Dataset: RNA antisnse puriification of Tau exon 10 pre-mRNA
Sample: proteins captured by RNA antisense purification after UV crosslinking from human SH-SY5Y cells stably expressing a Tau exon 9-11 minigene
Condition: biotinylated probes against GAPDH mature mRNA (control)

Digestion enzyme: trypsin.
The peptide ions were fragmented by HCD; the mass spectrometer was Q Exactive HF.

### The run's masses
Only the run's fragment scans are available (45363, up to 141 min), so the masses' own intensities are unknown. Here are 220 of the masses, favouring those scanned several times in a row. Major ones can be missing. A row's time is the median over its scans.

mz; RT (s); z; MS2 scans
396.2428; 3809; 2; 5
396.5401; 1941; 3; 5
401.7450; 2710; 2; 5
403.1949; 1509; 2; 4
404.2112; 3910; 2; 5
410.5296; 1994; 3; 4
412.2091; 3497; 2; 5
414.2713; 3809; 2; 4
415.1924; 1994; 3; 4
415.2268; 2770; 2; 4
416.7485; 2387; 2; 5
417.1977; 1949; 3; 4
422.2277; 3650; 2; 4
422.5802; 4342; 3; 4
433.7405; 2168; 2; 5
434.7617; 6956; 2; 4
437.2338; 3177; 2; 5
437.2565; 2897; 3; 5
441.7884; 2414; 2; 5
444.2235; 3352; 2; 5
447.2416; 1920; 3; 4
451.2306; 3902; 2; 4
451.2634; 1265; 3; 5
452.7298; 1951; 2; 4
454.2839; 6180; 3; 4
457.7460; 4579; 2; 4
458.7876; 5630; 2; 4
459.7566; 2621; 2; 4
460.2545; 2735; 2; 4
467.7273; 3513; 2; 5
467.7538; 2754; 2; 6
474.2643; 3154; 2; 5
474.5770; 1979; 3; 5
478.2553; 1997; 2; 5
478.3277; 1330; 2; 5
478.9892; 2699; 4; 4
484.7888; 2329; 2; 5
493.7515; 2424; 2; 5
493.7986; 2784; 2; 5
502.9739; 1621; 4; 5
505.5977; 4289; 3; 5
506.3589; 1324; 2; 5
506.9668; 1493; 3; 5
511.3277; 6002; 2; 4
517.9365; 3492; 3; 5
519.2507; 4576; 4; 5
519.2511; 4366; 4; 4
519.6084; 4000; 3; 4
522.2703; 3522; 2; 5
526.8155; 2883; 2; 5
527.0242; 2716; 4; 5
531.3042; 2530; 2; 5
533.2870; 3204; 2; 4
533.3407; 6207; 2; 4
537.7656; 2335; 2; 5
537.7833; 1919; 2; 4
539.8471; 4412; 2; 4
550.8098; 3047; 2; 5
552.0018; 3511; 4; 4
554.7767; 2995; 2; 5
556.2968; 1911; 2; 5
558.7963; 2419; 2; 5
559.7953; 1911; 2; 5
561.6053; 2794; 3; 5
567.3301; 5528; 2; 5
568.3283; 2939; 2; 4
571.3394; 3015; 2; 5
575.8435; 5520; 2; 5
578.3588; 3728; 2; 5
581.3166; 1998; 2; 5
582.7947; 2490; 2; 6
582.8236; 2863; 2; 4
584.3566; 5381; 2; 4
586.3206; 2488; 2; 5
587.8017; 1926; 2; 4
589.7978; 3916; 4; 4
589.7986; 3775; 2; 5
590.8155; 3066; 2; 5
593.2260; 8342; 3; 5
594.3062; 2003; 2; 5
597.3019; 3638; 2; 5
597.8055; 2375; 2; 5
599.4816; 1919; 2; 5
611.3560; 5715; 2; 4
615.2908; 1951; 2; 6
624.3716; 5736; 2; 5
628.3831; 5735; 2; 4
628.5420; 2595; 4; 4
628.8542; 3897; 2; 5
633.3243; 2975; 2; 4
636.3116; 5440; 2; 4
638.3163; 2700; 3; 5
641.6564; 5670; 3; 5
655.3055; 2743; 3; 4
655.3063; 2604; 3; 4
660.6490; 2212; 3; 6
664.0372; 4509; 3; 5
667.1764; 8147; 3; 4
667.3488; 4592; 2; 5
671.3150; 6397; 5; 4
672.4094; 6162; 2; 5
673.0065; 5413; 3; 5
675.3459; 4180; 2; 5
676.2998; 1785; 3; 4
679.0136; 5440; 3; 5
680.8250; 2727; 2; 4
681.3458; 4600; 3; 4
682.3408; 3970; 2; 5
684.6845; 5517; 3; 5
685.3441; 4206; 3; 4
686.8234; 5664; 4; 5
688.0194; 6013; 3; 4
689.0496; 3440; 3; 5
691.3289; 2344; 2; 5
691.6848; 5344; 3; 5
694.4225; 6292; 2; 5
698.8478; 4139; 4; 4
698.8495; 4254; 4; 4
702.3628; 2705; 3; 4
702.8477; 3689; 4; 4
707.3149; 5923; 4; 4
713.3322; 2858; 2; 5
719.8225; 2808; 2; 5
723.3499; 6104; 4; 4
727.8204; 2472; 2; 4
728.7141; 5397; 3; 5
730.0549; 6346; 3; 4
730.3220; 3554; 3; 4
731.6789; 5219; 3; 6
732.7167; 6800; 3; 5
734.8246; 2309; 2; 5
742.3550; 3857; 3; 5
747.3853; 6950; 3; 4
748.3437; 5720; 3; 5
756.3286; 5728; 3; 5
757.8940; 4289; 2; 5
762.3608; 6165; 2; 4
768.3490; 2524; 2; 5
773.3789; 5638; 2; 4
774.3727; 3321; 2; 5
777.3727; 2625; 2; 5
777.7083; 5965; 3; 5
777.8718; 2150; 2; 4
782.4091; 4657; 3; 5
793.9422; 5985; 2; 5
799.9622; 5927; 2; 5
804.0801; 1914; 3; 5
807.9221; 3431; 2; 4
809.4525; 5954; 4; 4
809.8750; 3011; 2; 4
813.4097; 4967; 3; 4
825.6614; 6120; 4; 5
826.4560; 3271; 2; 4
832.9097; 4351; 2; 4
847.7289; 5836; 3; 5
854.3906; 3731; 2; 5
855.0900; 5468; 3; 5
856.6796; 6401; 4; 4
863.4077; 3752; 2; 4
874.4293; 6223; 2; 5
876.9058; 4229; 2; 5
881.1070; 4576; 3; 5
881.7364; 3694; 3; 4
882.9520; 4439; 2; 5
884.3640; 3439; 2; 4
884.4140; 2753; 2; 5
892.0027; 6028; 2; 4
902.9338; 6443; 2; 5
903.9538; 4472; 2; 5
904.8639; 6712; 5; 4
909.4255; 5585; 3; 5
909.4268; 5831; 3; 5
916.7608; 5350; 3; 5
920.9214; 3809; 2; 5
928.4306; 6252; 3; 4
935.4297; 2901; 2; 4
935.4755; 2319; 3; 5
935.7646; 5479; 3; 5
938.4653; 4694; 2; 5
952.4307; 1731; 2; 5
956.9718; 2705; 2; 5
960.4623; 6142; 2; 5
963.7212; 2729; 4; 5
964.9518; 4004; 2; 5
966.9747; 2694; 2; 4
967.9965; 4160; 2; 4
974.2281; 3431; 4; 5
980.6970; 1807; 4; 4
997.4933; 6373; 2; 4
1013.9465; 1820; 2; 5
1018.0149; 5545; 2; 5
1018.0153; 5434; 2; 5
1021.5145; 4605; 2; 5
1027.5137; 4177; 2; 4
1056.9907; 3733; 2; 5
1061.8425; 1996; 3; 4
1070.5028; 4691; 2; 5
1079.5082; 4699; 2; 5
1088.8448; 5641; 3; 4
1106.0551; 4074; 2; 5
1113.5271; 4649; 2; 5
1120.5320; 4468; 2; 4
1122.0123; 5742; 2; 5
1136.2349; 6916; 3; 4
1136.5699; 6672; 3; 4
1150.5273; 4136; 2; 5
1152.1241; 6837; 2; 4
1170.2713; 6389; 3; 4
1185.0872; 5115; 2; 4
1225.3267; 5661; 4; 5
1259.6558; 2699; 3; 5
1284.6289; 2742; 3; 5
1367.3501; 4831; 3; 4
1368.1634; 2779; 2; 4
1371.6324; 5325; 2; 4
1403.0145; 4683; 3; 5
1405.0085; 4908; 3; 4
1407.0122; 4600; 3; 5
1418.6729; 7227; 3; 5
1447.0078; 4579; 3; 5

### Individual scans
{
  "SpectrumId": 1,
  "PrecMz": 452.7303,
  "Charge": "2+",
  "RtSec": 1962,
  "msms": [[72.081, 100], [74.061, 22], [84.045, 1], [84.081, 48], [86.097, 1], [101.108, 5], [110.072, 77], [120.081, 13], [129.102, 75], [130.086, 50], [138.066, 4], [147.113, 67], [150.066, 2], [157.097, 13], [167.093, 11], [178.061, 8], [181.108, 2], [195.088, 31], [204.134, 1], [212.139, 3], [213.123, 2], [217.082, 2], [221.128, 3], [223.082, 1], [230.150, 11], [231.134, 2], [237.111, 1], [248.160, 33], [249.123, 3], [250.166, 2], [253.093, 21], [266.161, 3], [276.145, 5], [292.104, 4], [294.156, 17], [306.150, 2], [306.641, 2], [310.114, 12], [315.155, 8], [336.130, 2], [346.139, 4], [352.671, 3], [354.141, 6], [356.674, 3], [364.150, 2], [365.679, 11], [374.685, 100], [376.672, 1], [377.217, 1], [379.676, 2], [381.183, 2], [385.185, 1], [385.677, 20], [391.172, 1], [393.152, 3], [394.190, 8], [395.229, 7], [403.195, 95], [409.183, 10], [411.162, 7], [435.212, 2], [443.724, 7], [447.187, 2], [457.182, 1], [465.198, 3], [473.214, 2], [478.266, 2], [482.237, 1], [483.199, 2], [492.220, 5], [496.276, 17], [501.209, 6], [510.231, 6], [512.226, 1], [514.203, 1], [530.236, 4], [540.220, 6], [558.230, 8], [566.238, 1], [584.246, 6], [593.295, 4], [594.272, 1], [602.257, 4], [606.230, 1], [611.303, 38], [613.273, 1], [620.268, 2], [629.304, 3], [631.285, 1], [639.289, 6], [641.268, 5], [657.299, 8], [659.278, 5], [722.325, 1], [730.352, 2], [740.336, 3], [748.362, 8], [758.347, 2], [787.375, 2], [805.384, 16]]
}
Peak annotations: y1 +K at 147.113, y2 +T at 248.160, y3 +F at 395.229, y4 +T at 496.276, y5 +D at 611.303, y6 +H at 748.362, y6^2+ at 374.685, y7 +G at 805.384, y7^2+ at 403.195, b2 +VG at 157.097, b3 +H at 294.156, b4 +D at 409.183, b5 +T at 510.231, b6 +F at 657.299, b7 +T at 758.347, b7^2+ at 379.676, y1-17 at 130.086, y2-18 at 230.150, y2-17 at 231.134, y3-18 at 377.217, y4-18 at 478.266, y5-18 at 593.295, y5-17 at 594.272, y6-18 at 730.352, y6-18^2+ at 365.679, y7-18 at 787.375, y7-18^2+ at 394.190, b3-18 at 276.145, b4-18 at 391.172, b5-18 at 492.220, b6-18 at 639.289, b7-18 at 740.336, a2 at 129.102, a3 at 266.161, a5 at 482.237, a6 at 629.304, prec-18^2+ at 443.724, internal GH-28 at 167.093, internal GH at 195.088, internal DT at 217.082, internal TF-28 at 221.128, internal TF at 249.123, internal HD at 253.093, internal GHD at 310.114, internal HDT-18 at 336.130, internal DTF-18 at 346.139, internal HDT at 354.141, internal DTF at 364.150, internal GHDT at 411.162, internal DTFT at 465.198, internal HDTF at 501.209, Imm-V at 72.081, Imm-T at 74.061, Imm-K-17 at 84.081, Imm-K at 101.108, Imm-H at 110.072, Imm-F at 120.081
Rank 1: VGHDTFTK (prob. 99%)
Protein: Streptavidin (P22629, Streptomyces avidinii), a common contaminant

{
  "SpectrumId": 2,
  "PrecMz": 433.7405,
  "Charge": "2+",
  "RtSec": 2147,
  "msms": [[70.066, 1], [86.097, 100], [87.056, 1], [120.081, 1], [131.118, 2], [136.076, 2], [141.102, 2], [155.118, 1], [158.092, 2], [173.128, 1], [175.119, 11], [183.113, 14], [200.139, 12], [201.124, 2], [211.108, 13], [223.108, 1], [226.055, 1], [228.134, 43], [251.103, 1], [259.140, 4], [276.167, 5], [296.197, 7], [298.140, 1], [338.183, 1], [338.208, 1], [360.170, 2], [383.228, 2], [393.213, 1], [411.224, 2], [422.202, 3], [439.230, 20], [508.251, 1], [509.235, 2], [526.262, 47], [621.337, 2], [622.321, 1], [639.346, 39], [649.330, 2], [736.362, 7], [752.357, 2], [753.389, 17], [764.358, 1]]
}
Peak annotations: y1 +R at 175.119, y2 +T at 276.167, y3 +Y at 439.230, y4 +S at 526.262, y5 +I at 639.346, y6 +N at 753.389, b2 +LN at 228.134, y1-17 at 158.092, y2-17 at 259.140, y3-17 at 422.202, y4-18 at 508.251, y4-17 at 509.235, y5-18 at 621.337, y5-17 at 622.321, y6-17 at 736.362, b2-17 at 211.108, b4-17 at 411.224, a2 at 200.139, internal IS-28 at 173.128, internal IS-18 at 183.113, internal IS at 201.124, internal SY-28 at 223.108, internal SY at 251.103, Imm-L/I at 86.097, Imm-N at 87.056, Imm-Y at 136.076
Rank 1: LNISYTR (prob. 99%)
Protein: Methylcrotonoyl-CoA carboxylase subunit alpha, mitochondrial (MCCC1, Q96RQ3)

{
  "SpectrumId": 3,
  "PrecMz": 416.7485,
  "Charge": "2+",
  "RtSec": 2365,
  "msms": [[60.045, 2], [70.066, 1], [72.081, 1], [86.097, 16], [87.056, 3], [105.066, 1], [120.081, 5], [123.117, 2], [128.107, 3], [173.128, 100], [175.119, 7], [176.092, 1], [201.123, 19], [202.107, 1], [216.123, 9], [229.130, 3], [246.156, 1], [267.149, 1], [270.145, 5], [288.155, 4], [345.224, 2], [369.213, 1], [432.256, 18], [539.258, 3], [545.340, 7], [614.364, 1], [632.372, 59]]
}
Peak annotations: y1 +R at 175.119, y2 +A at 246.156, y3 +V at 345.224, y4 +S at 432.256, y5 +I at 545.340, y6 +S at 632.372, b2 +SI at 201.123, b3 +S at 288.155, y2-17 at 229.130, y6-18 at 614.364, b3-18 at 270.145, a1 at 60.045, a2 at 173.128, Imm-V at 72.081, Imm-L/I at 86.097
Rank 1: SISISVAR (prob. 99%)
Protein: Keratin, type II cytoskeletal 1 (KRT1, P04264) (or a close relative), a common contaminant

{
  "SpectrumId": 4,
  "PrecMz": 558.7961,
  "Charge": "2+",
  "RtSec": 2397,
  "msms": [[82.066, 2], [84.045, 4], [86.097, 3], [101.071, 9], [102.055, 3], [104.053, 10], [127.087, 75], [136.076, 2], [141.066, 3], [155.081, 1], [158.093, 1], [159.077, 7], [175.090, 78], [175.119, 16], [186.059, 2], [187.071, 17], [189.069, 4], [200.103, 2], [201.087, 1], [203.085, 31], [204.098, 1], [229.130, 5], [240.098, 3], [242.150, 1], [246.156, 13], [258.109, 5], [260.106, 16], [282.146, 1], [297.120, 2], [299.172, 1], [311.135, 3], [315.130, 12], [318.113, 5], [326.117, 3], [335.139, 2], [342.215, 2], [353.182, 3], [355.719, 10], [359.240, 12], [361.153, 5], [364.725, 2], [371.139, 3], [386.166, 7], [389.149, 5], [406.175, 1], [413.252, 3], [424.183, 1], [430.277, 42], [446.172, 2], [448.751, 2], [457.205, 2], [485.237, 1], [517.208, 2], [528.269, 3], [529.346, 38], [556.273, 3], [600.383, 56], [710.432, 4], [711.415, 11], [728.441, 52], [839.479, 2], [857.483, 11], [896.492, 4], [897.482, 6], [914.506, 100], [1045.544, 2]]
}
Peak annotations: y1 +R at 175.119, y2 +A at 246.156, y3 +L at 359.240, y4 +A at 430.277, y5 +V at 529.346, y6 +A at 600.383, y7 +Q at 728.441, y7^2+ at 364.725, y8 +E at 857.483, y9 +G at 914.506, y10 +M at 1045.544, b2 +AM at 203.085, b3 +G at 260.106, b4 +E at 389.149, b5 +Q at 517.208, y1-17 at 158.093, y2-17 at 229.130, y3-17 at 342.215, y4-17 at 413.252, y7-17 at 711.415, y8-18 at 839.479, y9-18 at 896.492, y9-17 at 897.482, y9-18^2+ at 448.751, b4-18 at 371.139, a2 at 175.090, a4 at 361.153, internal GE-28 at 159.077, internal GE at 187.071, internal MG at 189.069, internal QA at 200.103, internal EQ-18 at 240.098, internal AVA at 242.150, internal EQ at 258.109, internal GEQ-18 at 297.120, internal QAV at 299.172, internal GEQ at 315.130, internal MGE at 318.113, internal GEQA at 386.166, internal MGEQ at 446.172, Imm-E-18 at 84.045, Imm-L/I at 86.097, Imm-Q at 101.071, Imm-E at 102.055, Imm-M at 104.053
Rank 1: AMGEQAVALAR (prob. 99%)
Protein: Propionyl-CoA carboxylase alpha chain, mitochondrial (PCCA, P05165)

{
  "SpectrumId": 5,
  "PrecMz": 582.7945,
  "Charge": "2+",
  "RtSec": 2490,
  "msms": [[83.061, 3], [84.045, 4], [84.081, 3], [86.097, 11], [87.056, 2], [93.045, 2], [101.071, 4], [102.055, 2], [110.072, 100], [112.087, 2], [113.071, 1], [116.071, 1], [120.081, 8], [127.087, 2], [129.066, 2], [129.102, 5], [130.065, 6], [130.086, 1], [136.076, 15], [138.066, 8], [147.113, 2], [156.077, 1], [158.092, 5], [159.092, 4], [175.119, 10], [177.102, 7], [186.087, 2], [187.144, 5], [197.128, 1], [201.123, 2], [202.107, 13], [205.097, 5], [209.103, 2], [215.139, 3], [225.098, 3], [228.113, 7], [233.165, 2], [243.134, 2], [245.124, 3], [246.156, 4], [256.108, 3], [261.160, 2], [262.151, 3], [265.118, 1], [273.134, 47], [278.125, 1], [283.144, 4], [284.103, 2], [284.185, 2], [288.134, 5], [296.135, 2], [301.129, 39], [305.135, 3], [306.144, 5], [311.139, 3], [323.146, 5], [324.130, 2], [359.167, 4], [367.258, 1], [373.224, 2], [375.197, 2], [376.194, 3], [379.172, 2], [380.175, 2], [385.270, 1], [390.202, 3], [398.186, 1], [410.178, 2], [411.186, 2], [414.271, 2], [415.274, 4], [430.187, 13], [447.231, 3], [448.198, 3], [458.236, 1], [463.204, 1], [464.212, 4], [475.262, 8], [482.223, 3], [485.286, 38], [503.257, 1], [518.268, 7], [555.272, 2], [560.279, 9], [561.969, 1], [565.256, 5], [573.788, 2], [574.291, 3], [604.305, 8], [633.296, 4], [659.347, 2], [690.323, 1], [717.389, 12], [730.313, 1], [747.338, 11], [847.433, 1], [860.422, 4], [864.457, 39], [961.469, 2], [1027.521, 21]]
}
Peak annotations: y1 +R at 175.119, y2 +S at 262.151, y3 +N at 376.194, y4 +V at 475.262, y5 +E at 604.305, y6 +I at 717.389, y7 +F at 864.457, y8 +Y at 1027.521, b2 +HY at 301.129, b3 +F at 448.198, b5 +IE at 690.323, y1-17 at 158.092, y2-17 at 245.124, y3-17 at 359.167, y4-17 at 458.236, y7-17 at 847.433, b3-18 at 430.187, a2 at 273.134, prec-18^2+ at 573.788, internal IE-28 at 215.139, internal FI-28 at 233.165, internal IE at 243.134, internal FI at 261.160, internal YF-28 at 283.144, internal YF at 311.139, internal FIE at 390.202, Imm-E-18 at 84.045, Imm-L/I at 86.097, Imm-N at 87.056, Imm-E at 102.055, Imm-H at 110.072, Imm-R-17 at 112.087, Imm-F at 120.081, Imm-Y at 136.076, prec-18^2+ isotope at 574.291
Rank 1: HYFIEVNSR (prob. 99%)
Protein: Pyruvate carboxylase, mitochondrial (PC, P11498)

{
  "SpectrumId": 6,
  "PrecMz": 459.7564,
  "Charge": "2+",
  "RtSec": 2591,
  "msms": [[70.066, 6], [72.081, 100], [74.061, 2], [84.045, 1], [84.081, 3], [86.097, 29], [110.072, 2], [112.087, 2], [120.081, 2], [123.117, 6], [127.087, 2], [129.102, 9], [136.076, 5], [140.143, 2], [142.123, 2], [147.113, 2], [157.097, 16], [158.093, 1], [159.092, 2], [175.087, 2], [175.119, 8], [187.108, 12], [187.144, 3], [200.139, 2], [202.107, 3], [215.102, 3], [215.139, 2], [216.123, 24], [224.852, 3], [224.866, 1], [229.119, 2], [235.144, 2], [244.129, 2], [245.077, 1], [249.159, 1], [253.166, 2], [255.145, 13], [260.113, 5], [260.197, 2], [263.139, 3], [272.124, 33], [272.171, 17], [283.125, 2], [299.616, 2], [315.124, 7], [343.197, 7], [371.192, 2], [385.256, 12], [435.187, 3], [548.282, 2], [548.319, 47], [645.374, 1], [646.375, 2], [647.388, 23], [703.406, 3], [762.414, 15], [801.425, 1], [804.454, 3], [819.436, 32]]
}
Peak annotations: y1 +R at 175.119, y2 +P at 272.171, y3 +I at 385.256, y4 +Y at 548.319, y5 +V at 647.388, y6 +D at 762.414, y7 +G at 819.436, b2 +VG at 157.097, b3 +D at 272.124, b4 +V at 371.192, y1-17 at 158.093, y2-17 at 255.145, y7-18 at 801.425, a2 at 129.102, a3 at 244.129, a4 at 343.197, internal DV-28 at 187.108, internal DV at 215.102, internal VY-28 at 235.144, internal VY at 263.139, internal GDVY at 435.187, Imm-P at 70.066, Imm-V at 72.081, Imm-L/I at 86.097, Imm-R-17 at 112.087, Imm-Y at 136.076
Rank 1: VGDVYIPR (prob. 99%)
Protein: Serine/arginine-rich splicing factor 2 (SRSF2, Q01130) (or a close relative)

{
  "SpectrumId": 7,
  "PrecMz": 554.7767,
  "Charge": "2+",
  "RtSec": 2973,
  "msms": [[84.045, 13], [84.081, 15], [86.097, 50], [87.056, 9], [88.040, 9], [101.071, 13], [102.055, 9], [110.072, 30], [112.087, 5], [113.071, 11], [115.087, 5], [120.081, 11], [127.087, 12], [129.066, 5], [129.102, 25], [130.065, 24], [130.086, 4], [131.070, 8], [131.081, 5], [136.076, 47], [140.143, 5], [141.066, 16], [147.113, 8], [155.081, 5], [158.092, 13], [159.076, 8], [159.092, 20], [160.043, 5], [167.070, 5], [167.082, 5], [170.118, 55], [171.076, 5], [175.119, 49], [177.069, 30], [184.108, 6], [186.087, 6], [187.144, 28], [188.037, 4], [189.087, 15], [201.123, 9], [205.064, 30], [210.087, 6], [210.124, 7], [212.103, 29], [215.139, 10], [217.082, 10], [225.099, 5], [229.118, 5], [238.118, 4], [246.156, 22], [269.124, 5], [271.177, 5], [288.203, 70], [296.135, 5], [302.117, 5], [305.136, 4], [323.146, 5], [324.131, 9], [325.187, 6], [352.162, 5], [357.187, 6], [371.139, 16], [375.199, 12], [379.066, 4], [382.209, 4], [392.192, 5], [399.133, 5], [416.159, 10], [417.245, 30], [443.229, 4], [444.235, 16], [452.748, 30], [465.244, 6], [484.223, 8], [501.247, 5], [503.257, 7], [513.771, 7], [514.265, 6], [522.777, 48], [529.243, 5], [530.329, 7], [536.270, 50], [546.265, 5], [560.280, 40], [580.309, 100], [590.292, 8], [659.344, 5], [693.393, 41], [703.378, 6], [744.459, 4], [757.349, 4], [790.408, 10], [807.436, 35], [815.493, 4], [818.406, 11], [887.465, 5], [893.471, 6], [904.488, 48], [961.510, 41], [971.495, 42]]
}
Peak annotations: y1 +R at 175.119, y2 +L at 288.203, y3 +E at 417.245, y4 +Y at 580.309, y5 +I at 693.393, y6 +N at 807.436, y7 +P at 904.488, y7^2+ at 452.748, y8 +G at 961.510, b2 +M(ox)G at 205.064, b3 +P at 302.117, b4 +N at 416.159, b5 +I at 529.243, y1-17 at 158.092, y2-17 at 271.177, y6-17 at 790.408, y7-17 at 887.465, y7-17^2+ at 444.235, b2-64 at 141.066, b3-64 at 238.118, b4-64 at 352.162, b4-17 at 399.133, b5-64 at 465.244, b7-64 at 757.349, a2 at 177.069, a5 at 501.247, prec-64^2+ at 522.777, prec-17^2+ at 546.265, internal GP-28 at 127.087, internal GP at 155.081, internal PN-28 at 184.108, internal PN at 212.103, internal GPN at 269.124, internal PNI at 325.187, internal GPNI at 382.209, Imm-E-18 at 84.045, Imm-L/I at 86.097, Imm-N at 87.056, Imm-E at 102.055, Imm-R-17 at 112.087, Imm-Y at 136.076
Rank 1: M(ox)GPNIYELR (prob. 99%)
Protein: Protein NipSnap homolog 1 (NIPSNAP1, Q9BPW8)

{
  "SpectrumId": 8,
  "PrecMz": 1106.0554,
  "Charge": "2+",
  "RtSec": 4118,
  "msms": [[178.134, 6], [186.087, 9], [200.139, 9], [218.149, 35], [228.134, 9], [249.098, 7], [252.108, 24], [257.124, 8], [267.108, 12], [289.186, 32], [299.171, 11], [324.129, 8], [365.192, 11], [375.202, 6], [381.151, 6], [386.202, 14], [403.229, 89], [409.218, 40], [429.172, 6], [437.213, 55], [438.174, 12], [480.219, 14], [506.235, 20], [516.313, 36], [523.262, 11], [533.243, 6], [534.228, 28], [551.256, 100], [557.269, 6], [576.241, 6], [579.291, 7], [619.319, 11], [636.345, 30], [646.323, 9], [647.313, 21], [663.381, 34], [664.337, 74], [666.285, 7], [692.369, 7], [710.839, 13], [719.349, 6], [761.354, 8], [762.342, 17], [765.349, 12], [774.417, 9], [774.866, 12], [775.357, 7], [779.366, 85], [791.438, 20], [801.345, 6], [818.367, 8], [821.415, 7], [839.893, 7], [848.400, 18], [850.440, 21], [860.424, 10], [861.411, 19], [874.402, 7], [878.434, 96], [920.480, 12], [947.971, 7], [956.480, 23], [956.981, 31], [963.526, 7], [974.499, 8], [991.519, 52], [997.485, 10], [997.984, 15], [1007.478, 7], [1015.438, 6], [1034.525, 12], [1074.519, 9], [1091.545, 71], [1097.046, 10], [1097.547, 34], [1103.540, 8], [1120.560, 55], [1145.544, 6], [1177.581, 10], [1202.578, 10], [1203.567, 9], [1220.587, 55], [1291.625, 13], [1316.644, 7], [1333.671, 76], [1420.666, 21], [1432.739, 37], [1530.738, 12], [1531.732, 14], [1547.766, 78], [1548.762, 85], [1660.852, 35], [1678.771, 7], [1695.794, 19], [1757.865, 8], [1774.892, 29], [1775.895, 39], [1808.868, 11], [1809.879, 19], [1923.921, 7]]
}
Peak annotations: y2 +AK at 218.149, y3 +A at 289.186, y4 +N at 403.229, y5 +I at 516.313, y6 +F at 663.381, y7 +Q at 791.438, y8 +E at 920.480, y9 +N at 1034.525, y10 +G at 1091.545, y11 +E at 1220.587, y12 +L at 1333.671, y13 +V at 1432.739, y14 +D at 1547.766, y15 +I at 1660.852, y16 +N at 1774.892, y17^2+ +H at 956.480, b4 at 437.213, b5 +N at 551.256, b6 +I at 664.337, b7 +D at 779.366, b8 +V at 878.434, b9 +L at 991.519, b10 +E at 1120.560, b11 +G at 1177.581, b12 +N at 1291.625, b13 +E at 1420.666, b13^2+ at 710.839, b14^2+ +Q at 774.866, b15 +F at 1695.794, b15^2+ at 848.400, b16 +I at 1808.868, b18^2+ +NA at 997.485, y2-18 at 200.139, y4-17 at 386.202, y7-17 at 774.417, y10-17 at 1074.519, y11-18 at 1202.578, y11-17 at 1203.567, y12-17 at 1316.644, y16-17 at 1757.865, y17-17^2+ at 947.971, b5-18 at 533.243, b5-17 at 534.228, b6-17 at 647.313, b7-18 at 761.354, b7-17 at 762.342, b8-18 at 860.424, b8-17 at 861.411, b9-17 at 974.499, b10-17 at 1103.540, b15-17 at 1678.771, b15-17^2+ at 839.893, a4 at 409.218, a5 at 523.262, a6 at 636.345, a8 at 850.440, a9 at 963.526, prec-18^2+ at 1097.046, prec-17^2+ at 1097.547, internal NA at 186.087, internal NI at 228.134, internal EH-18 at 249.098, internal HN at 252.108, internal NAA at 257.124, internal EH at 267.108, internal INA at 299.171, internal GEH at 324.129, internal HNI at 365.192, internal FIN at 375.202, internal EHN at 381.151, internal GNEQ at 429.172, internal GEHN at 438.174, internal HNID at 480.219, y17^2+ isotope at 956.981, b18^2+ isotope at 997.984, y14 isotope at 1548.762, y16 isotope at 1775.895, b16 isotope at 1809.879
Rank 1: LGEHNIDVLEGNEQFINAAK (prob. 99%)
Protein: Trypsin (P00761, Sus scrofa), a common contaminant

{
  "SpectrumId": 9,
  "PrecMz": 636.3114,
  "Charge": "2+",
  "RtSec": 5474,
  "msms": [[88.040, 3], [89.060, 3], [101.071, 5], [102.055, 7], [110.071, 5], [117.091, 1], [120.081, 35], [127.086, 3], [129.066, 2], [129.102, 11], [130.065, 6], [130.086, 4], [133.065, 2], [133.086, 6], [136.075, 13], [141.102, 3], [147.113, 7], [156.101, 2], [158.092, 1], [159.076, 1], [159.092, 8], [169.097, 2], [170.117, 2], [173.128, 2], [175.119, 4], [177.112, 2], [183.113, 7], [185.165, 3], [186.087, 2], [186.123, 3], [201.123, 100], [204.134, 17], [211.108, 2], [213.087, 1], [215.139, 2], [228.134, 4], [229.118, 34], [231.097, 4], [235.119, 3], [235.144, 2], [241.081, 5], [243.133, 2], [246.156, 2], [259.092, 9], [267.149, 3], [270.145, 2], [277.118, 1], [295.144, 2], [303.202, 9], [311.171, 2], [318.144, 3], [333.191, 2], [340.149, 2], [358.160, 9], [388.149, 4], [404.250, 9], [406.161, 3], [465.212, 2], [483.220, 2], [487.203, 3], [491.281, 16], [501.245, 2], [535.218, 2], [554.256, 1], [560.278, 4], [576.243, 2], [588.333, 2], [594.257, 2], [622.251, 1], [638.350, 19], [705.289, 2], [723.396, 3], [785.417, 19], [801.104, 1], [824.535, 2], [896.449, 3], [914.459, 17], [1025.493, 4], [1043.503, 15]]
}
Peak annotations: y1 +K at 147.113, y2 +G at 204.134, y3 +V at 303.202, y4 +T at 404.250, y5 +S at 491.281, y6 +F at 638.350, y7 +F at 785.417, y8 +E at 914.459, y9 +E at 1043.503, b2 +DL at 229.118, b3 +E at 358.160, b4 +E at 487.203, y1-18 at 129.102, y1-17 at 130.086, y2-18 at 186.123, y8-18 at 896.449, y9-18 at 1025.493, b2-18 at 211.108, b3-18 at 340.149, a1 at 88.040, a2 at 201.123, internal LE-28 at 215.139, internal EE-28 at 231.097, internal EE-18 at 241.081, internal LE at 243.133, internal EE at 259.092, internal FF-28 at 267.149, internal EF at 277.118, internal FF at 295.144, internal EEF-18 at 388.149, internal EEF at 406.161, internal FFST at 483.220, Imm-E at 102.055, Imm-F at 120.081
Rank 1: DLEEFFSTVGK (prob. 99%)
Protein: RNA-binding protein 39 (RBM39, Q14498)

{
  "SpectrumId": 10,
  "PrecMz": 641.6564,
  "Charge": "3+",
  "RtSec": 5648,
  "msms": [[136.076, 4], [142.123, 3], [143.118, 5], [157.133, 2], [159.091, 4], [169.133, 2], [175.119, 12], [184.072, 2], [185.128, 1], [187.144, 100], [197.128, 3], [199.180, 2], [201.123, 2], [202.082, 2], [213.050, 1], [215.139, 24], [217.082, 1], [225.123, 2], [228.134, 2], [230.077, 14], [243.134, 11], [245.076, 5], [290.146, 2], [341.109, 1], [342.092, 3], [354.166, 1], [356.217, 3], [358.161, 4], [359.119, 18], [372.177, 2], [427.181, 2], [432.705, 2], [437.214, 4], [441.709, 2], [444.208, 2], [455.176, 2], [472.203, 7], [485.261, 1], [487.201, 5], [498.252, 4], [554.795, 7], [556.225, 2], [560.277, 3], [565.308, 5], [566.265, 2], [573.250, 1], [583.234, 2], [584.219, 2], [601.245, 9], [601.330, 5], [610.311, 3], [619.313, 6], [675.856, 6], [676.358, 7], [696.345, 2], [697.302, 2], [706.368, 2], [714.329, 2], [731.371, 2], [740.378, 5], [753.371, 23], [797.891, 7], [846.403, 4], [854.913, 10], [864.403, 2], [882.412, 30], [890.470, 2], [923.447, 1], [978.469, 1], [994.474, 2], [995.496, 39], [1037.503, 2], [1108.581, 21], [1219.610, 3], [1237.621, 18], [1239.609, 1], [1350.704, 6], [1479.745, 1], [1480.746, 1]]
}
Peak annotations: y1 +R at 175.119, y2 +D at 290.146, y3 +F at 437.214, y4 +K at 565.308, y5 +M at 696.345, y6 +G at 753.371, y7 +E at 882.412, y7^2+ at 441.709, y8 +I at 995.496, y8^2+ at 498.252, y9 +I at 1108.581, y9^2+ at 554.795, y10 +E at 1237.621, y10^2+ at 619.313, y11 +L at 1350.704, y11^2+ at 675.856, y12 +E at 1479.745, y12^2+ at 740.378, y13^2+ +D at 797.891, y14^2+ +N at 854.913, b2 +TL at 215.139, b4 +ND at 444.208, b5 +E at 573.250, y7-18 at 864.403, y7-18^2+ at 432.705, y8-17 at 978.469, y10-18 at 1219.610, y10-18^2+ at 610.311, y12-18^2+ at 731.371, y14-17^2+ at 846.403, b2-18 at 197.128, b4-17 at 427.181, b5-17 at 556.225, a2 at 187.144, internal ND-28 at 202.082, internal DE-28 at 217.082, internal EL-18 at 225.123, internal LN at 228.134, internal ND at 230.077, internal EL at 243.134, internal DE at 245.076, internal NDE-18 at 341.109, internal ELE-18 at 354.166, internal LEI at 356.217, internal DEL at 358.161, internal NDE at 359.119, internal ELE at 372.177, internal LNDE at 472.203, internal ELEI at 485.261, internal DELE at 487.201, y11^2+ isotope at 676.358, y12 isotope at 1480.746
Rank 1: TLNDELEIIEGMKFDR (prob. 99%)
Protein: 60 kDa heat shock protein, mitochondrial (HSPD1, P10809)

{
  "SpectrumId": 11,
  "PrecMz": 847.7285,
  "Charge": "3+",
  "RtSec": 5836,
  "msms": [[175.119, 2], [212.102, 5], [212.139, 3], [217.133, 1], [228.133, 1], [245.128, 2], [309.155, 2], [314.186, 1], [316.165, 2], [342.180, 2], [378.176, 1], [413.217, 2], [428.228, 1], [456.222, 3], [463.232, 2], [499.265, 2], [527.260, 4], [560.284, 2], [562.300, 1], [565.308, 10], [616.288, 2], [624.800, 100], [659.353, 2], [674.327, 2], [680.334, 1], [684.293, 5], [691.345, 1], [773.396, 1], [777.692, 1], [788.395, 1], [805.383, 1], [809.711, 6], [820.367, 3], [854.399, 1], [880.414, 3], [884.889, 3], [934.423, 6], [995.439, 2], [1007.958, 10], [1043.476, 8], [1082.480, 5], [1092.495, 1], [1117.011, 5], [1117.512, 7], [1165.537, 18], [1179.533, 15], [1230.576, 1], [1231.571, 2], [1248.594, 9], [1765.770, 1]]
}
Peak annotations: y1 +R at 175.119, y5 at 565.308, y6 +D at 680.334, y8 +AE at 880.414, y9 +D at 995.439, y11 +PR at 1248.594, y11^2+ at 624.800, y14^2+ +FED at 820.367, y15^2+ +E at 884.889, y16^2+ +V at 934.423, y17^2+ +F at 1007.958, y18^2+ +A at 1043.476, y19^2+ +F at 1117.011, y20^2+ +P at 1165.537, y21^3+ +P at 809.711, b3 +GGP at 212.102, b4 +P at 309.155, b5 +F at 456.222, b6 +A at 527.260, b7 +F at 674.327, b8 +V at 773.396, y3-17 at 378.176, y11-18 at 1230.576, y11-17 at 1231.571, y11-17^2+ at 616.288, a5 at 428.228, a6 at 499.265, internal PF-28 at 217.133, internal PF at 245.128, internal PFA at 316.165, internal PPF at 342.180, internal PPFA at 413.217, internal PFAF at 463.232, internal PPFAF at 560.284, internal PFAFV at 562.300, internal PPFAFV at 659.353, internal PRDAED at 684.293, internal PFAFVE at 691.345, y19^2+ isotope at 1117.512
Rank 1: GGPPFAFVEFEDPRDAEDAVYGR (prob. 99%)
Protein: Serine/arginine-rich splicing factor 1 (SRSF1, Q07955)

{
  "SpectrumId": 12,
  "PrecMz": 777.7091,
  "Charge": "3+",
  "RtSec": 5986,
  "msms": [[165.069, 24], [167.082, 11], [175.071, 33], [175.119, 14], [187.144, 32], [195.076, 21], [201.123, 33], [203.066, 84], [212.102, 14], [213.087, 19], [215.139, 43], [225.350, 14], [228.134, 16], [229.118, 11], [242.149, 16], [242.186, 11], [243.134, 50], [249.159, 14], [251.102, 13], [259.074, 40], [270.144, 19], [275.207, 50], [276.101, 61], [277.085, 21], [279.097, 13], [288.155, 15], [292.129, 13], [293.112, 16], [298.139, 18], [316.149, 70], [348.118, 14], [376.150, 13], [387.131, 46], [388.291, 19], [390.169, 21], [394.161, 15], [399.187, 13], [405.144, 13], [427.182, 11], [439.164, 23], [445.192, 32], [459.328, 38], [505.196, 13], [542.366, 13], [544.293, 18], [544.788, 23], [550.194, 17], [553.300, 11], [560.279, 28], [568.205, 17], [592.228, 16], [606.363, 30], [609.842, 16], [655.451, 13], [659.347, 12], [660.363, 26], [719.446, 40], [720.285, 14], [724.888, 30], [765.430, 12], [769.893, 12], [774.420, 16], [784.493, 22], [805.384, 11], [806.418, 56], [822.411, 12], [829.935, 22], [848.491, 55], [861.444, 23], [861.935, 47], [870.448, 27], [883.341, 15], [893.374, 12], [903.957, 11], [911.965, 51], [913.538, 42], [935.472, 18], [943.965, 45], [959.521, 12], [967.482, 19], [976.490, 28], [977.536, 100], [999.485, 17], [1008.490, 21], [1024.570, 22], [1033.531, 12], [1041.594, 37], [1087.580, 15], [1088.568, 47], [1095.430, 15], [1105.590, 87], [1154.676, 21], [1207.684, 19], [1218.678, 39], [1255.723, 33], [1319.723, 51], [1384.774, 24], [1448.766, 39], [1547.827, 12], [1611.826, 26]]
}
Peak annotations: y2 +KK at 275.207, y3 +L at 388.291, y4 +A at 459.328, y5 +M(ox) at 606.363, y6 +L at 719.446, y7 +E at 848.491, y8 +E at 977.536, y9 +Q at 1105.590, y9^2+ at 553.300, y10 +L at 1218.678, y10^2+ at 609.842, y11 +T at 1319.723, y11^2+ at 660.363, y12 +E at 1448.766, y12^2+ at 724.888, y13 +Y at 1611.826, y13^2+ at 806.418, y14^2+ +Q at 870.448, y15^2+ +M(ox) at 943.965, y16^2+ +E at 1008.490, b2 +SD at 203.066, b3 +L at 316.149, b4 +E at 445.192, b5 +M(ox) at 592.228, b6 +Q at 720.285, b7 +Y at 883.341, y5-64 at 542.366, y6-64 at 655.451, y7-64 at 784.493, y8-64 at 913.538, y8-18 at 959.521, y9-64 at 1041.594, y9-18 at 1087.580, y9-17 at 1088.568, y9-18^2+ at 544.293, y9-17^2+ at 544.788, y10-64 at 1154.676, y11-64 at 1255.723, y12-64 at 1384.774, y13-64 at 1547.827, y13-64^2+ at 774.420, y14-18^2+ at 861.444, y14-17^2+ at 861.935, y15-64^2+ at 911.965, y16-64^2+ at 976.490, y16-18^2+ at 999.485, b3-18 at 298.139, b4-18 at 427.182, b9-18 at 1095.430, a2 at 175.071, a3 at 288.155, internal TL-28 at 187.144, internal DL-28 at 201.123, internal TL at 215.139, internal DL at 229.118, internal LQ at 242.149, internal LK at 242.186, internal LE at 243.134, internal EM(ox)-18 at 259.074, internal M(ox)Q at 276.101, internal EM(ox) at 277.085, internal QY at 292.129, internal YE at 293.112, internal YET-18 at 376.150, internal EM(ox)Q-18 at 387.131, internal LEM(ox) at 390.169, internal YET at 394.161, internal EM(ox)Q at 405.144, internal M(ox)QY at 439.164, internal DLEM(ox) at 505.196, internal EM(ox)QY at 568.205
Rank 1: SDLEM(ox)QYETLQEELM(ox)ALKK (prob. 99%)
Protein: Keratin, type I cytoskeletal 9 (KRT9, P35527) (or a close relative), a common contaminant

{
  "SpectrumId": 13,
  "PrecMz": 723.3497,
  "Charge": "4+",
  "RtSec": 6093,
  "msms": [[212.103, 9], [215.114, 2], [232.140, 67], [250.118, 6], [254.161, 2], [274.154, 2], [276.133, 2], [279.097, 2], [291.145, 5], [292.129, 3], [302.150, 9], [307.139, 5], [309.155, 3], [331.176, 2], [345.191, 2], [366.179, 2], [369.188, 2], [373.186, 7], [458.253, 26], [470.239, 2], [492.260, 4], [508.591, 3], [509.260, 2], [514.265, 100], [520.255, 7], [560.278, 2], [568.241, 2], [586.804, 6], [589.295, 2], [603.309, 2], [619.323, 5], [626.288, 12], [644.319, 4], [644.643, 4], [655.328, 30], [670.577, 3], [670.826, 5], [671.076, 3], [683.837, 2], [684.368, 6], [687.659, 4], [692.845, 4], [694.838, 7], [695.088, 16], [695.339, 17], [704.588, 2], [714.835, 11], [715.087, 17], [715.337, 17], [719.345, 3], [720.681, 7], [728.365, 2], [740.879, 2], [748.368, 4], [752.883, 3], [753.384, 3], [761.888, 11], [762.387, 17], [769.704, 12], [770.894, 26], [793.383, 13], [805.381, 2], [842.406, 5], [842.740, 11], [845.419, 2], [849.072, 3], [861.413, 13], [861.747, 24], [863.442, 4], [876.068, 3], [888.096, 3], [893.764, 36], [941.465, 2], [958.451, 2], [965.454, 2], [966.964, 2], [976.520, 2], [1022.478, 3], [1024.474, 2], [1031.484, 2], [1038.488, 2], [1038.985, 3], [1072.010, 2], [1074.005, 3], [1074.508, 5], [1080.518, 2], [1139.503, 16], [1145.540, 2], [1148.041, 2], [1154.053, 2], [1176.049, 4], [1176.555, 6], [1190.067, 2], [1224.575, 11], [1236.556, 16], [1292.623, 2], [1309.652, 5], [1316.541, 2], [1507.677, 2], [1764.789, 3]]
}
Peak annotations: y2 +GR at 232.140, y5 +ELD at 589.295, y8^2+ +AVR at 458.253, y11^2+ +AAD at 586.804, y12^2+ +D at 644.319, y14^2+ +PR at 770.894, y14^3+ at 514.265, y17^3+ +FED at 644.643, y18^3+ +E at 687.659, y19^2+ +V at 1080.518, y19^3+ at 720.681, y20^2+ +F at 1154.053, y20^3+ at 769.704, y21^3+ +A at 793.383, y22^3+ +F at 842.406, y23^3+ +G at 861.413, y24^3+ +P at 893.764, y24^4+ at 670.577, y25^4+ +P at 694.838, b2 +NP at 212.103, b3 +P at 309.155, b4 +G at 366.179, y2-17 at 215.114, y6-17 at 728.365, y14-18^2+ at 761.888, y14-17^2+ at 762.387, y18-17^2+ at 1022.478, y19-17^2+ at 1072.010, y20-17^2+ at 1145.540, b3-18 at 291.145, b3-17 at 292.129, internal PR at 254.161, internal GFA at 276.133, internal PGF at 302.150, internal DPR at 369.188, internal PGFA at 373.186, internal PPGFA at 470.239, internal PGFAF at 520.255, internal PGFAFV at 619.323, internal PRDAAD at 626.288, y24^4+ isotope at 670.826, y24^4+ 2nd isotope at 671.076, y25^4+ isotope at 695.088, y25^4+ 2nd isotope at 695.339, y22^3+ isotope at 842.740, y23^3+ isotope at 861.747
Rank 1: NPPGFAFVEFEDPRDAADAVRELDGR (prob. 99%)
Protein: Serine/arginine-rich splicing factor 3 (SRSF3, P84103)

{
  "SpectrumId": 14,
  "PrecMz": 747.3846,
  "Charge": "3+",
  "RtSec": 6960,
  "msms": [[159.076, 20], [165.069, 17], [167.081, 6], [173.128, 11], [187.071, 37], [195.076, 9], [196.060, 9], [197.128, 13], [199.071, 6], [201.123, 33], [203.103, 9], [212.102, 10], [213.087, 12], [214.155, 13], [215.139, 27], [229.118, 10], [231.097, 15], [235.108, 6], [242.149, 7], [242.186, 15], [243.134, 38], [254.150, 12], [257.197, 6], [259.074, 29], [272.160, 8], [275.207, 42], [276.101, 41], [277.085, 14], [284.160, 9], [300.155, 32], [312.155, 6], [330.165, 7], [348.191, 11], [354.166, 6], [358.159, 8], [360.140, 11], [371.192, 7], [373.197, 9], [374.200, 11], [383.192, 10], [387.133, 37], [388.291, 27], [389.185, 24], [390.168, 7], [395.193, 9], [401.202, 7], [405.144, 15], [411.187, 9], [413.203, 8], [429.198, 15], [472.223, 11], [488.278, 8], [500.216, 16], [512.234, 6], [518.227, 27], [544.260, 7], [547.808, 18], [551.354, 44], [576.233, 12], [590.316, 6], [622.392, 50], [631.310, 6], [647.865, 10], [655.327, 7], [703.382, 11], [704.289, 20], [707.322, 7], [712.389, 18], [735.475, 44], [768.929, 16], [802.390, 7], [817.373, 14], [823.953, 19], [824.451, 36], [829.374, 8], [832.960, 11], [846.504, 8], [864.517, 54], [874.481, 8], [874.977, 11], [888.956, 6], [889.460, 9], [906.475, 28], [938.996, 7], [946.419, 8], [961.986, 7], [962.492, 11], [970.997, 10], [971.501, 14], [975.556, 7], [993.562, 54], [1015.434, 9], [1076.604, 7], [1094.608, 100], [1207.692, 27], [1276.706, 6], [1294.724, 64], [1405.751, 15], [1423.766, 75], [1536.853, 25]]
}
Peak annotations: y2 +KK at 275.207, y3 +L at 388.291, y4 +Y at 551.354, y5 +A at 622.392, y6 +L at 735.475, y7 +E at 864.517, y8 +E at 993.562, y9 +T at 1094.608, y9^2+ at 547.808, y10 +L at 1207.692, y11 +S at 1294.724, y11^2+ at 647.865, y12 +E at 1423.766, y12^2+ at 712.389, y13 +I at 1536.853, y13^2+ at 768.929, y14^2+ +Q at 832.960, y15^2+ +M(ox) at 906.475, y16^2+ +E at 970.997, b2 +AD at 187.071, b3 +L at 300.155, b4 +E at 429.198, b5 +M(ox) at 576.233, b6 +Q at 704.289, b7 +I at 817.373, b8 +E at 946.419, y2-18 at 257.197, y7-18 at 846.504, y8-18 at 975.556, y8-18^2+ at 488.278, y9-18 at 1076.604, y11-18 at 1276.706, y12-18 at 1405.751, y12-18^2+ at 703.382, y14-18^2+ at 823.953, y14-17^2+ at 824.451, y15-64^2+ at 874.481, y16-64^2+ at 938.996, y16-18^2+ at 961.986, y16-17^2+ at 962.492, b4-18 at 411.187, b5-64 at 512.234, b9-18 at 1015.434, a2 at 159.076, a3 at 272.160, a4 at 401.202, internal SL-28 at 173.128, internal LT-18 at 197.128, internal SL at 201.123, internal TE-28 at 203.103, internal TE-18 at 213.087, internal QI-28 at 214.155, internal LT at 215.139, internal DL at 229.118, internal TE at 231.097, internal AY at 235.108, internal QI at 242.149, internal LK at 242.186, internal LE at 243.134, internal EM(ox)-18 at 259.074, internal M(ox)Q at 276.101, internal EM(ox) at 277.085, internal IES-18 at 312.155, internal IES at 330.165, internal LAY at 348.191, internal DLE at 358.159, internal TEE at 360.140, internal QIE at 371.192, internal EM(ox)Q-18 at 387.133, internal M(ox)QI at 389.185, internal LEM(ox) at 390.168, internal EM(ox)Q at 405.144, internal LEM(ox)Q at 518.227, y15-64^2+ isotope at 874.977, y16^2+ isotope at 971.501
Rank 1: ADLEM(ox)QIESLTEELAYLKK (prob. 99%)
Protein: Keratin, type I cytoskeletal 10 (KRT10, P13645) (or a close relative), a common contaminant

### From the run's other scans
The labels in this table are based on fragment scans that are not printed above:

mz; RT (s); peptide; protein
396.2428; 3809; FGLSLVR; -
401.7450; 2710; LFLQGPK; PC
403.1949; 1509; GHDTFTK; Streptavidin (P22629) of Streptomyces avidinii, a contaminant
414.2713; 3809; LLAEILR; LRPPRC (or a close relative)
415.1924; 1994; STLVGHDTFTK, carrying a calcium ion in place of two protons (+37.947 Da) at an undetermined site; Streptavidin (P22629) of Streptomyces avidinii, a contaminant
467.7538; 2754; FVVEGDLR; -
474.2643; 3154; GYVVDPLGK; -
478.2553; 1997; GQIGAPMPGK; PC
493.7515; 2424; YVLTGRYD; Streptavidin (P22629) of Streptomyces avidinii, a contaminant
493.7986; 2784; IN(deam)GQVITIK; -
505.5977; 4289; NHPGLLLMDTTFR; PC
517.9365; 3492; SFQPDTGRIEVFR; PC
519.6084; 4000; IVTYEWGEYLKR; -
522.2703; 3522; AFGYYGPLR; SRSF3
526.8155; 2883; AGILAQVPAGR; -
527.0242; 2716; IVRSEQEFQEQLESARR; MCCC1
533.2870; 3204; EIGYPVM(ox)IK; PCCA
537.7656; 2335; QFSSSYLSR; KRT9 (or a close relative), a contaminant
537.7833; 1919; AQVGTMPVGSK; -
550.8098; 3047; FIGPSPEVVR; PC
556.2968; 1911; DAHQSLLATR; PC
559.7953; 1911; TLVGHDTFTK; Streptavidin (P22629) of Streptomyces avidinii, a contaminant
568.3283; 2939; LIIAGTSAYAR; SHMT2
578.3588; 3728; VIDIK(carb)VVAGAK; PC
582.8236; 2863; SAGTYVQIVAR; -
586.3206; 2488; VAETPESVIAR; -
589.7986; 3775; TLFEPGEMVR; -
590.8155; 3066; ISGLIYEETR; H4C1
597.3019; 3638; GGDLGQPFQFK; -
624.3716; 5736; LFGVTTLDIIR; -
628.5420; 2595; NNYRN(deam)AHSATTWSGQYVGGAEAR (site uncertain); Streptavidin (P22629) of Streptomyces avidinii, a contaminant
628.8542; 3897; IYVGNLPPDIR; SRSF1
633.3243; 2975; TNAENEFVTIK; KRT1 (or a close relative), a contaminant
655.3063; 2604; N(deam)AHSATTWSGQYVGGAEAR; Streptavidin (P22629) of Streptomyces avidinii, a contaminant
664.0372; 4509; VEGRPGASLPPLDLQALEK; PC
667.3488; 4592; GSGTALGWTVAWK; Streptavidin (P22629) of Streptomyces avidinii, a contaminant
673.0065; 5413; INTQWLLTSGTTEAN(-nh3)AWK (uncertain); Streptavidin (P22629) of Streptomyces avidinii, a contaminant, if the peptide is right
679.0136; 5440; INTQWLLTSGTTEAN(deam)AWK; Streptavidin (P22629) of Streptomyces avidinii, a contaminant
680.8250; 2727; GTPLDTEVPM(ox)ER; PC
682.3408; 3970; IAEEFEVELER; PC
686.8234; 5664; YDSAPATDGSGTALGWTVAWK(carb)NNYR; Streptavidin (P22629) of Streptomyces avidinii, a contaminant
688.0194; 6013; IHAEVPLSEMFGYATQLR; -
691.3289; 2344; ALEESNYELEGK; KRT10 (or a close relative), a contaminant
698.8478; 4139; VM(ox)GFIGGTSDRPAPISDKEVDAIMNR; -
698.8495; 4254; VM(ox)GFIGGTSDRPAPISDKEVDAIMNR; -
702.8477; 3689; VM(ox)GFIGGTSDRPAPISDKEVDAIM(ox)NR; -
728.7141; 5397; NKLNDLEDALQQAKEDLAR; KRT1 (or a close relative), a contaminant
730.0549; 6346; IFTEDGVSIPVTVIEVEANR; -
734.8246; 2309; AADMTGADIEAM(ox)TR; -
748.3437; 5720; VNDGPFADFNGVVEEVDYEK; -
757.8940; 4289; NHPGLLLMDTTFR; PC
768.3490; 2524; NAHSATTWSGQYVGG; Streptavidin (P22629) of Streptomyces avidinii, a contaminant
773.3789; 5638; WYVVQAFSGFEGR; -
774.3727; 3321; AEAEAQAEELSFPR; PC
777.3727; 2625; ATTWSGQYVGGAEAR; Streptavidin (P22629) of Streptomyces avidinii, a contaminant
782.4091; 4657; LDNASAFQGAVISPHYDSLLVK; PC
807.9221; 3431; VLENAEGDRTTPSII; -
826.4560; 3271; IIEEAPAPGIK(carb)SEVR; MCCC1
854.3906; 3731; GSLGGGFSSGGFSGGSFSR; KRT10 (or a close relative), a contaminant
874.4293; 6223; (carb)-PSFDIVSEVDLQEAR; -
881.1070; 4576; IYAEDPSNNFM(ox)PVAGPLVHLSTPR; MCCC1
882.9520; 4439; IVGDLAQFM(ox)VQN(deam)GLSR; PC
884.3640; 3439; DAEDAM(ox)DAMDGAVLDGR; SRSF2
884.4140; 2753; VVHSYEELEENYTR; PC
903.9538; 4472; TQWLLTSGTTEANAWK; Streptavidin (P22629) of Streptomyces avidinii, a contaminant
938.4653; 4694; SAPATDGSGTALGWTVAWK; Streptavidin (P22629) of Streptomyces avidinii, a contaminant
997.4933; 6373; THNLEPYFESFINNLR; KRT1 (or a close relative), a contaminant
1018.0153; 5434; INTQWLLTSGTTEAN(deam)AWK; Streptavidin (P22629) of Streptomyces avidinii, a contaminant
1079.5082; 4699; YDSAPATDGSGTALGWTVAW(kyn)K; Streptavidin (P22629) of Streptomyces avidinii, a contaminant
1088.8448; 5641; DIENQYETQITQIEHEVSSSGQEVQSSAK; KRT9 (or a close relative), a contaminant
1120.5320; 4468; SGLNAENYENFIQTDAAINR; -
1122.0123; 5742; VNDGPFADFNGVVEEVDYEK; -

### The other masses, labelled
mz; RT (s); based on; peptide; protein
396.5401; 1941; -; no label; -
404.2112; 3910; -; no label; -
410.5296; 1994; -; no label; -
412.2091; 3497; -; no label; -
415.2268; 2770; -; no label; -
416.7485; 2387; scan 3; SISISVAR; KRT1 (or a close relative), a contaminant
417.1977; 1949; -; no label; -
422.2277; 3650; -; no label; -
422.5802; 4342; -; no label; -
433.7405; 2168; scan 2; LNISYTR; MCCC1
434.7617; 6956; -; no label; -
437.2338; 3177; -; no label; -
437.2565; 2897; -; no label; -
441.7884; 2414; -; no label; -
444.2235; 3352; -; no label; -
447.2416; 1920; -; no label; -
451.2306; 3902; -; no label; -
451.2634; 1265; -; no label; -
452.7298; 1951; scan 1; VGHDTFTK; Streptavidin (P22629) of Streptomyces avidinii, a contaminant
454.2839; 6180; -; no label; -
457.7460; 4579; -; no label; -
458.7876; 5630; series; probably a PEG-type polymer or detergent, in a series with steps of C2H4O; -
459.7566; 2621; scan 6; VGDVYIPR; SRSF2 (or a close relative)
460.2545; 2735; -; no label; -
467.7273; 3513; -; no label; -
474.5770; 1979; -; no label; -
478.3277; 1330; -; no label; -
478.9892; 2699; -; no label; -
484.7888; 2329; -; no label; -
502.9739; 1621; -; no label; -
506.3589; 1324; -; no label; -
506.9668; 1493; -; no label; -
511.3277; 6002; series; probably a PEG-type polymer or detergent, in a series with steps of C2H4O; -
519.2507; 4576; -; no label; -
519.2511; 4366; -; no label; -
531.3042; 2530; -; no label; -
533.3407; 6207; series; probably a PEG-type polymer or detergent, in a series with steps of C2H4O; -
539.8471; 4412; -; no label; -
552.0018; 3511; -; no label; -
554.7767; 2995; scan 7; M(ox)GPNIYELR; NIPSNAP1
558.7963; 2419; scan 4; AMGEQAVALAR; PCCA
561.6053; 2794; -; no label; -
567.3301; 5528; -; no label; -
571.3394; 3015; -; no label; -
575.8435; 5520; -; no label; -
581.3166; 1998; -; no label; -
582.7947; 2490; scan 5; HYFIEVNSR; PC
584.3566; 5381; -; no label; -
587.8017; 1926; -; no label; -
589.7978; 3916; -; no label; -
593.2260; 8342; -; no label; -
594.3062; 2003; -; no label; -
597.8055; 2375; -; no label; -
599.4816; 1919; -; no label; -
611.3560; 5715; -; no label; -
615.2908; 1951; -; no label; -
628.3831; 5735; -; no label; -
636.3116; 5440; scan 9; DLEEFFSTVGK; RBM39
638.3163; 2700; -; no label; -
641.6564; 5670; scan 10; TLNDELEIIEGMKFDR; HSPD1
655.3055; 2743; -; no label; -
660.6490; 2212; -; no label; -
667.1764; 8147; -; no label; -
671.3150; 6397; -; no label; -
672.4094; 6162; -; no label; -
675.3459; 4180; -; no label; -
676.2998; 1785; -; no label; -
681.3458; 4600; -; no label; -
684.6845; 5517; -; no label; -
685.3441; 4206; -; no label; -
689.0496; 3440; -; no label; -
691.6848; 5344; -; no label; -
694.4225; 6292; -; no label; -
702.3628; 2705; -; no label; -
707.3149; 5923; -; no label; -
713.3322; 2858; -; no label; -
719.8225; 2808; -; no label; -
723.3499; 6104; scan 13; NPPGFAFVEFEDPRDAADAVRELDGR; SRSF3
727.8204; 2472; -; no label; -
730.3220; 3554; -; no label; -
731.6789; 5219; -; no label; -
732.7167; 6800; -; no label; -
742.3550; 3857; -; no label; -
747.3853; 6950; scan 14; ADLEM(ox)QIESLTEELAYLKK; KRT10 (or a close relative), a contaminant
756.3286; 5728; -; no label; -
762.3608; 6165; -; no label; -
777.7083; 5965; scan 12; SDLEM(ox)QYETLQEELM(ox)ALKK; KRT9 (or a close relative), a contaminant
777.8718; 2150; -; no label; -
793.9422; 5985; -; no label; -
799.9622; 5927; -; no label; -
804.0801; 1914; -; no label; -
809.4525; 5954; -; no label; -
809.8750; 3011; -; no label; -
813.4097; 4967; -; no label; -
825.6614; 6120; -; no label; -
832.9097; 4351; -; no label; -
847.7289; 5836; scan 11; GGPPFAFVEFEDPRDAEDAVYGR; SRSF1
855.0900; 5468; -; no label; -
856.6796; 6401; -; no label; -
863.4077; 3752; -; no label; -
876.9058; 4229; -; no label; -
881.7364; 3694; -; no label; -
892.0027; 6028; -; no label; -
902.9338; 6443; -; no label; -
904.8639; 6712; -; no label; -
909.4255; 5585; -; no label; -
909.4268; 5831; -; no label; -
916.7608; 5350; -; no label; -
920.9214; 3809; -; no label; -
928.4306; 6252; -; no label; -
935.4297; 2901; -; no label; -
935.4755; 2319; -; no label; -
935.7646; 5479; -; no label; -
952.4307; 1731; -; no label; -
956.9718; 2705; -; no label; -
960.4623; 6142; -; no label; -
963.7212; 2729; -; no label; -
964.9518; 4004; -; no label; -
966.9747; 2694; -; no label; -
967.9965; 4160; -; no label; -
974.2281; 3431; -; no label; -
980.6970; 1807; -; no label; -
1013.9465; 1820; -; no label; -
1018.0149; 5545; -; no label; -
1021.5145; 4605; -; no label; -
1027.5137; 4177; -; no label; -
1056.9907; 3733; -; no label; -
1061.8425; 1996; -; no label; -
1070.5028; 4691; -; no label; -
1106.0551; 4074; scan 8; LGEHNIDVLEGNEQFINAAK; Trypsin (P00761) of Sus scrofa, a contaminant
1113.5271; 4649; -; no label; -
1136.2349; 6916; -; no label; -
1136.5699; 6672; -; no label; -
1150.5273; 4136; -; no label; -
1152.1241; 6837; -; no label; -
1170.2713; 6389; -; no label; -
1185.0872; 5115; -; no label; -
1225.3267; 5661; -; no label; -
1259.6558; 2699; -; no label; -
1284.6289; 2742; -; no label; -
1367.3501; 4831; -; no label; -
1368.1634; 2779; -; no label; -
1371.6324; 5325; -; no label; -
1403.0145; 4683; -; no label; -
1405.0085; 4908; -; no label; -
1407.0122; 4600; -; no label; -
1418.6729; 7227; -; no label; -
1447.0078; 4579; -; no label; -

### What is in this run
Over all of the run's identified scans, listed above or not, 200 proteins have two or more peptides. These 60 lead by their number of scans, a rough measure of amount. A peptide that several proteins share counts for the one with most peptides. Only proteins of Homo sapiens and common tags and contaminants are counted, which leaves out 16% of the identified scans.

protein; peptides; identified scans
Streptavidin (P22629, Streptomyces avidinii), a common contaminant; 83; 4724
Pyruvate carboxylase, mitochondrial (PC, P11498); 102; 597
Trypsin (P00761, Sus scrofa), a common contaminant; 15; 450
Methylcrotonoyl-CoA carboxylase subunit alpha, mitochondrial (MCCC1, Q96RQ3); 43; 201
Propionyl-CoA carboxylase alpha chain, mitochondrial (PCCA, P05165); 46; 198
Keratin, type II cytoskeletal 1 (KRT1, P04264), a common contaminant; 36; 191
60 kDa heat shock protein, mitochondrial (HSPD1, P10809); 41; 121
Keratin, type I cytoskeletal 9 (KRT9, P35527), a common contaminant; 22; 95
Keratin, type I cytoskeletal 10 (KRT10, P13645), a common contaminant; 31; 80
Serine/arginine-rich splicing factor 1 (SRSF1, Q07955); 16; 51
Keratin, type II cytoskeletal 2 epidermal (KRT2, P35908), a common contaminant; 21; 46
Methylcrotonoyl-CoA carboxylase beta chain, mitochondrial (MCCC2, Q9HCC0); 18; 42
Acetyl-CoA carboxylase 1 (ACACA, Q13085); 24; 40
Keratin, type I cytoskeletal 14 (KRT14, P02533), a common contaminant; 20; 38
Serine/arginine-rich splicing factor 3 (SRSF3, P84103); 9; 38
Hornerin (HRNR, Q86YZ3), a common contaminant; 13; 37
Stress-70 protein, mitochondrial (HSPA9, P38646); 18; 36
Histone H4 (H4C1, P62805); 11; 36
Elongation factor Tu, mitochondrial (TUFM, P49411); 19; 35
Leucine-rich PPR motif-containing protein, mitochondrial (LRPPRC, P42704); 24; 32
Propionyl-CoA carboxylase beta chain, mitochondrial (PCCB, P05166); 16; 32
Serine/arginine-rich splicing factor 7 (SRSF7, Q16629); 10; 32
Serine/arginine-rich splicing factor 2 (SRSF2, Q01130); 9; 31
ATP synthase F(1) complex subunit alpha, mitochondrial (ATP5F1A, P25705); 15; 29
Heat shock protein 75 kDa, mitochondrial (TRAP1, Q12931); 17; 27
RNA-binding protein with serine-rich domain 1 (RNPS1, Q15287); 11; 27
ATP synthase F(1) complex subunit beta, mitochondrial (ATP5F1B, P06576); 11; 24
Histone H3.1 (H3C1, P68431) (or a close relative); 11; 24
Actin, cytoplasmic 2 (ACTG1, P63261) (or a close relative); 10; 23
Lysozyme C (LYZ, P00698, Gallus gallus), a common contaminant; 6; 22
Malate dehydrogenase, mitochondrial (MDH2, P40926); 12; 21
Keratin, type II cytoskeletal 6C (KRT6C, P48668) (or a close relative), a common contaminant; 13; 20
Activated RNA polymerase II transcriptional coactivator p15 (SUB1, P53999); 12; 20
Histone H2B type 3-B (H2BC26, Q8N257) (or a close relative); 6; 20
Histone H1.4 (H1-4, P10412); 10; 19
Isoleucine--tRNA ligase, mitochondrial (IARS2, Q9NSE4); 12; 17
3-hydroxyacyl-CoA dehydrogenase type-2 (HSD17B10, Q99714); 9; 17
Serine/arginine-rich splicing factor 6 (SRSF6, Q13247); 6; 17
ADP/ATP translocase 2 (SLC25A5, P05141); 10; 14
Keratin, type I cytoskeletal 16 (KRT16, P08779), a common contaminant; 9; 14
Y-box-binding protein 1 (YBX1, P67809); 9; 14
Serine hydroxymethyltransferase, mitochondrial (SHMT2, P34897); 8; 14
Histone H2A type 1-D (H2AC7, P20671) (or a close relative); 5; 14
5'-nucleotidase domain-containing protein 2 (NT5DC2, Q9H857); 10; 13
Protein NipSnap homolog 1 (NIPSNAP1, Q9BPW8); 7; 13
Serine/arginine-rich splicing factor 4 (SRSF4, Q08170); 7; 13
Phosphoenolpyruvate carboxykinase [GTP], mitochondrial (PCK2, Q16822); 6; 13
Keratin, type II cytoskeletal 5 (KRT5, P13647), a common contaminant; 8; 12
Glutamate dehydrogenase 1, mitochondrial (GLUD1, P00367); 8; 12
Acetyl-CoA acetyltransferase, mitochondrial (ACAT1, P24752); 8; 12
RNA-binding protein 39 (RBM39, Q14498); 7; 12
Ubiquitin-ribosomal protein eL40 fusion protein (UBA52, P62987) (or a close relative); 5; 12
Delta-1-pyrroline-5-carboxylate synthase (ALDH18A1, P54886); 8; 11
Tubulin alpha-1A chain (TUBA1A, Q71U36) (or a close relative); 7; 11
Aspartate aminotransferase, mitochondrial (GOT2, P00505); 6; 11
Histone H1.5 (H1-5, P16401); 6; 11
Trifunctional enzyme subunit alpha, mitochondrial (HADHA, P40939); 8; 10
Elongation factor G, mitochondrial (GFM1, Q96RP9); 6; 10
Neutral alpha-glucosidase AB (GANAB, Q14697); 8; 9
Mitochondrial-processing peptidase subunit beta (PMPCB, O75439); 8; 9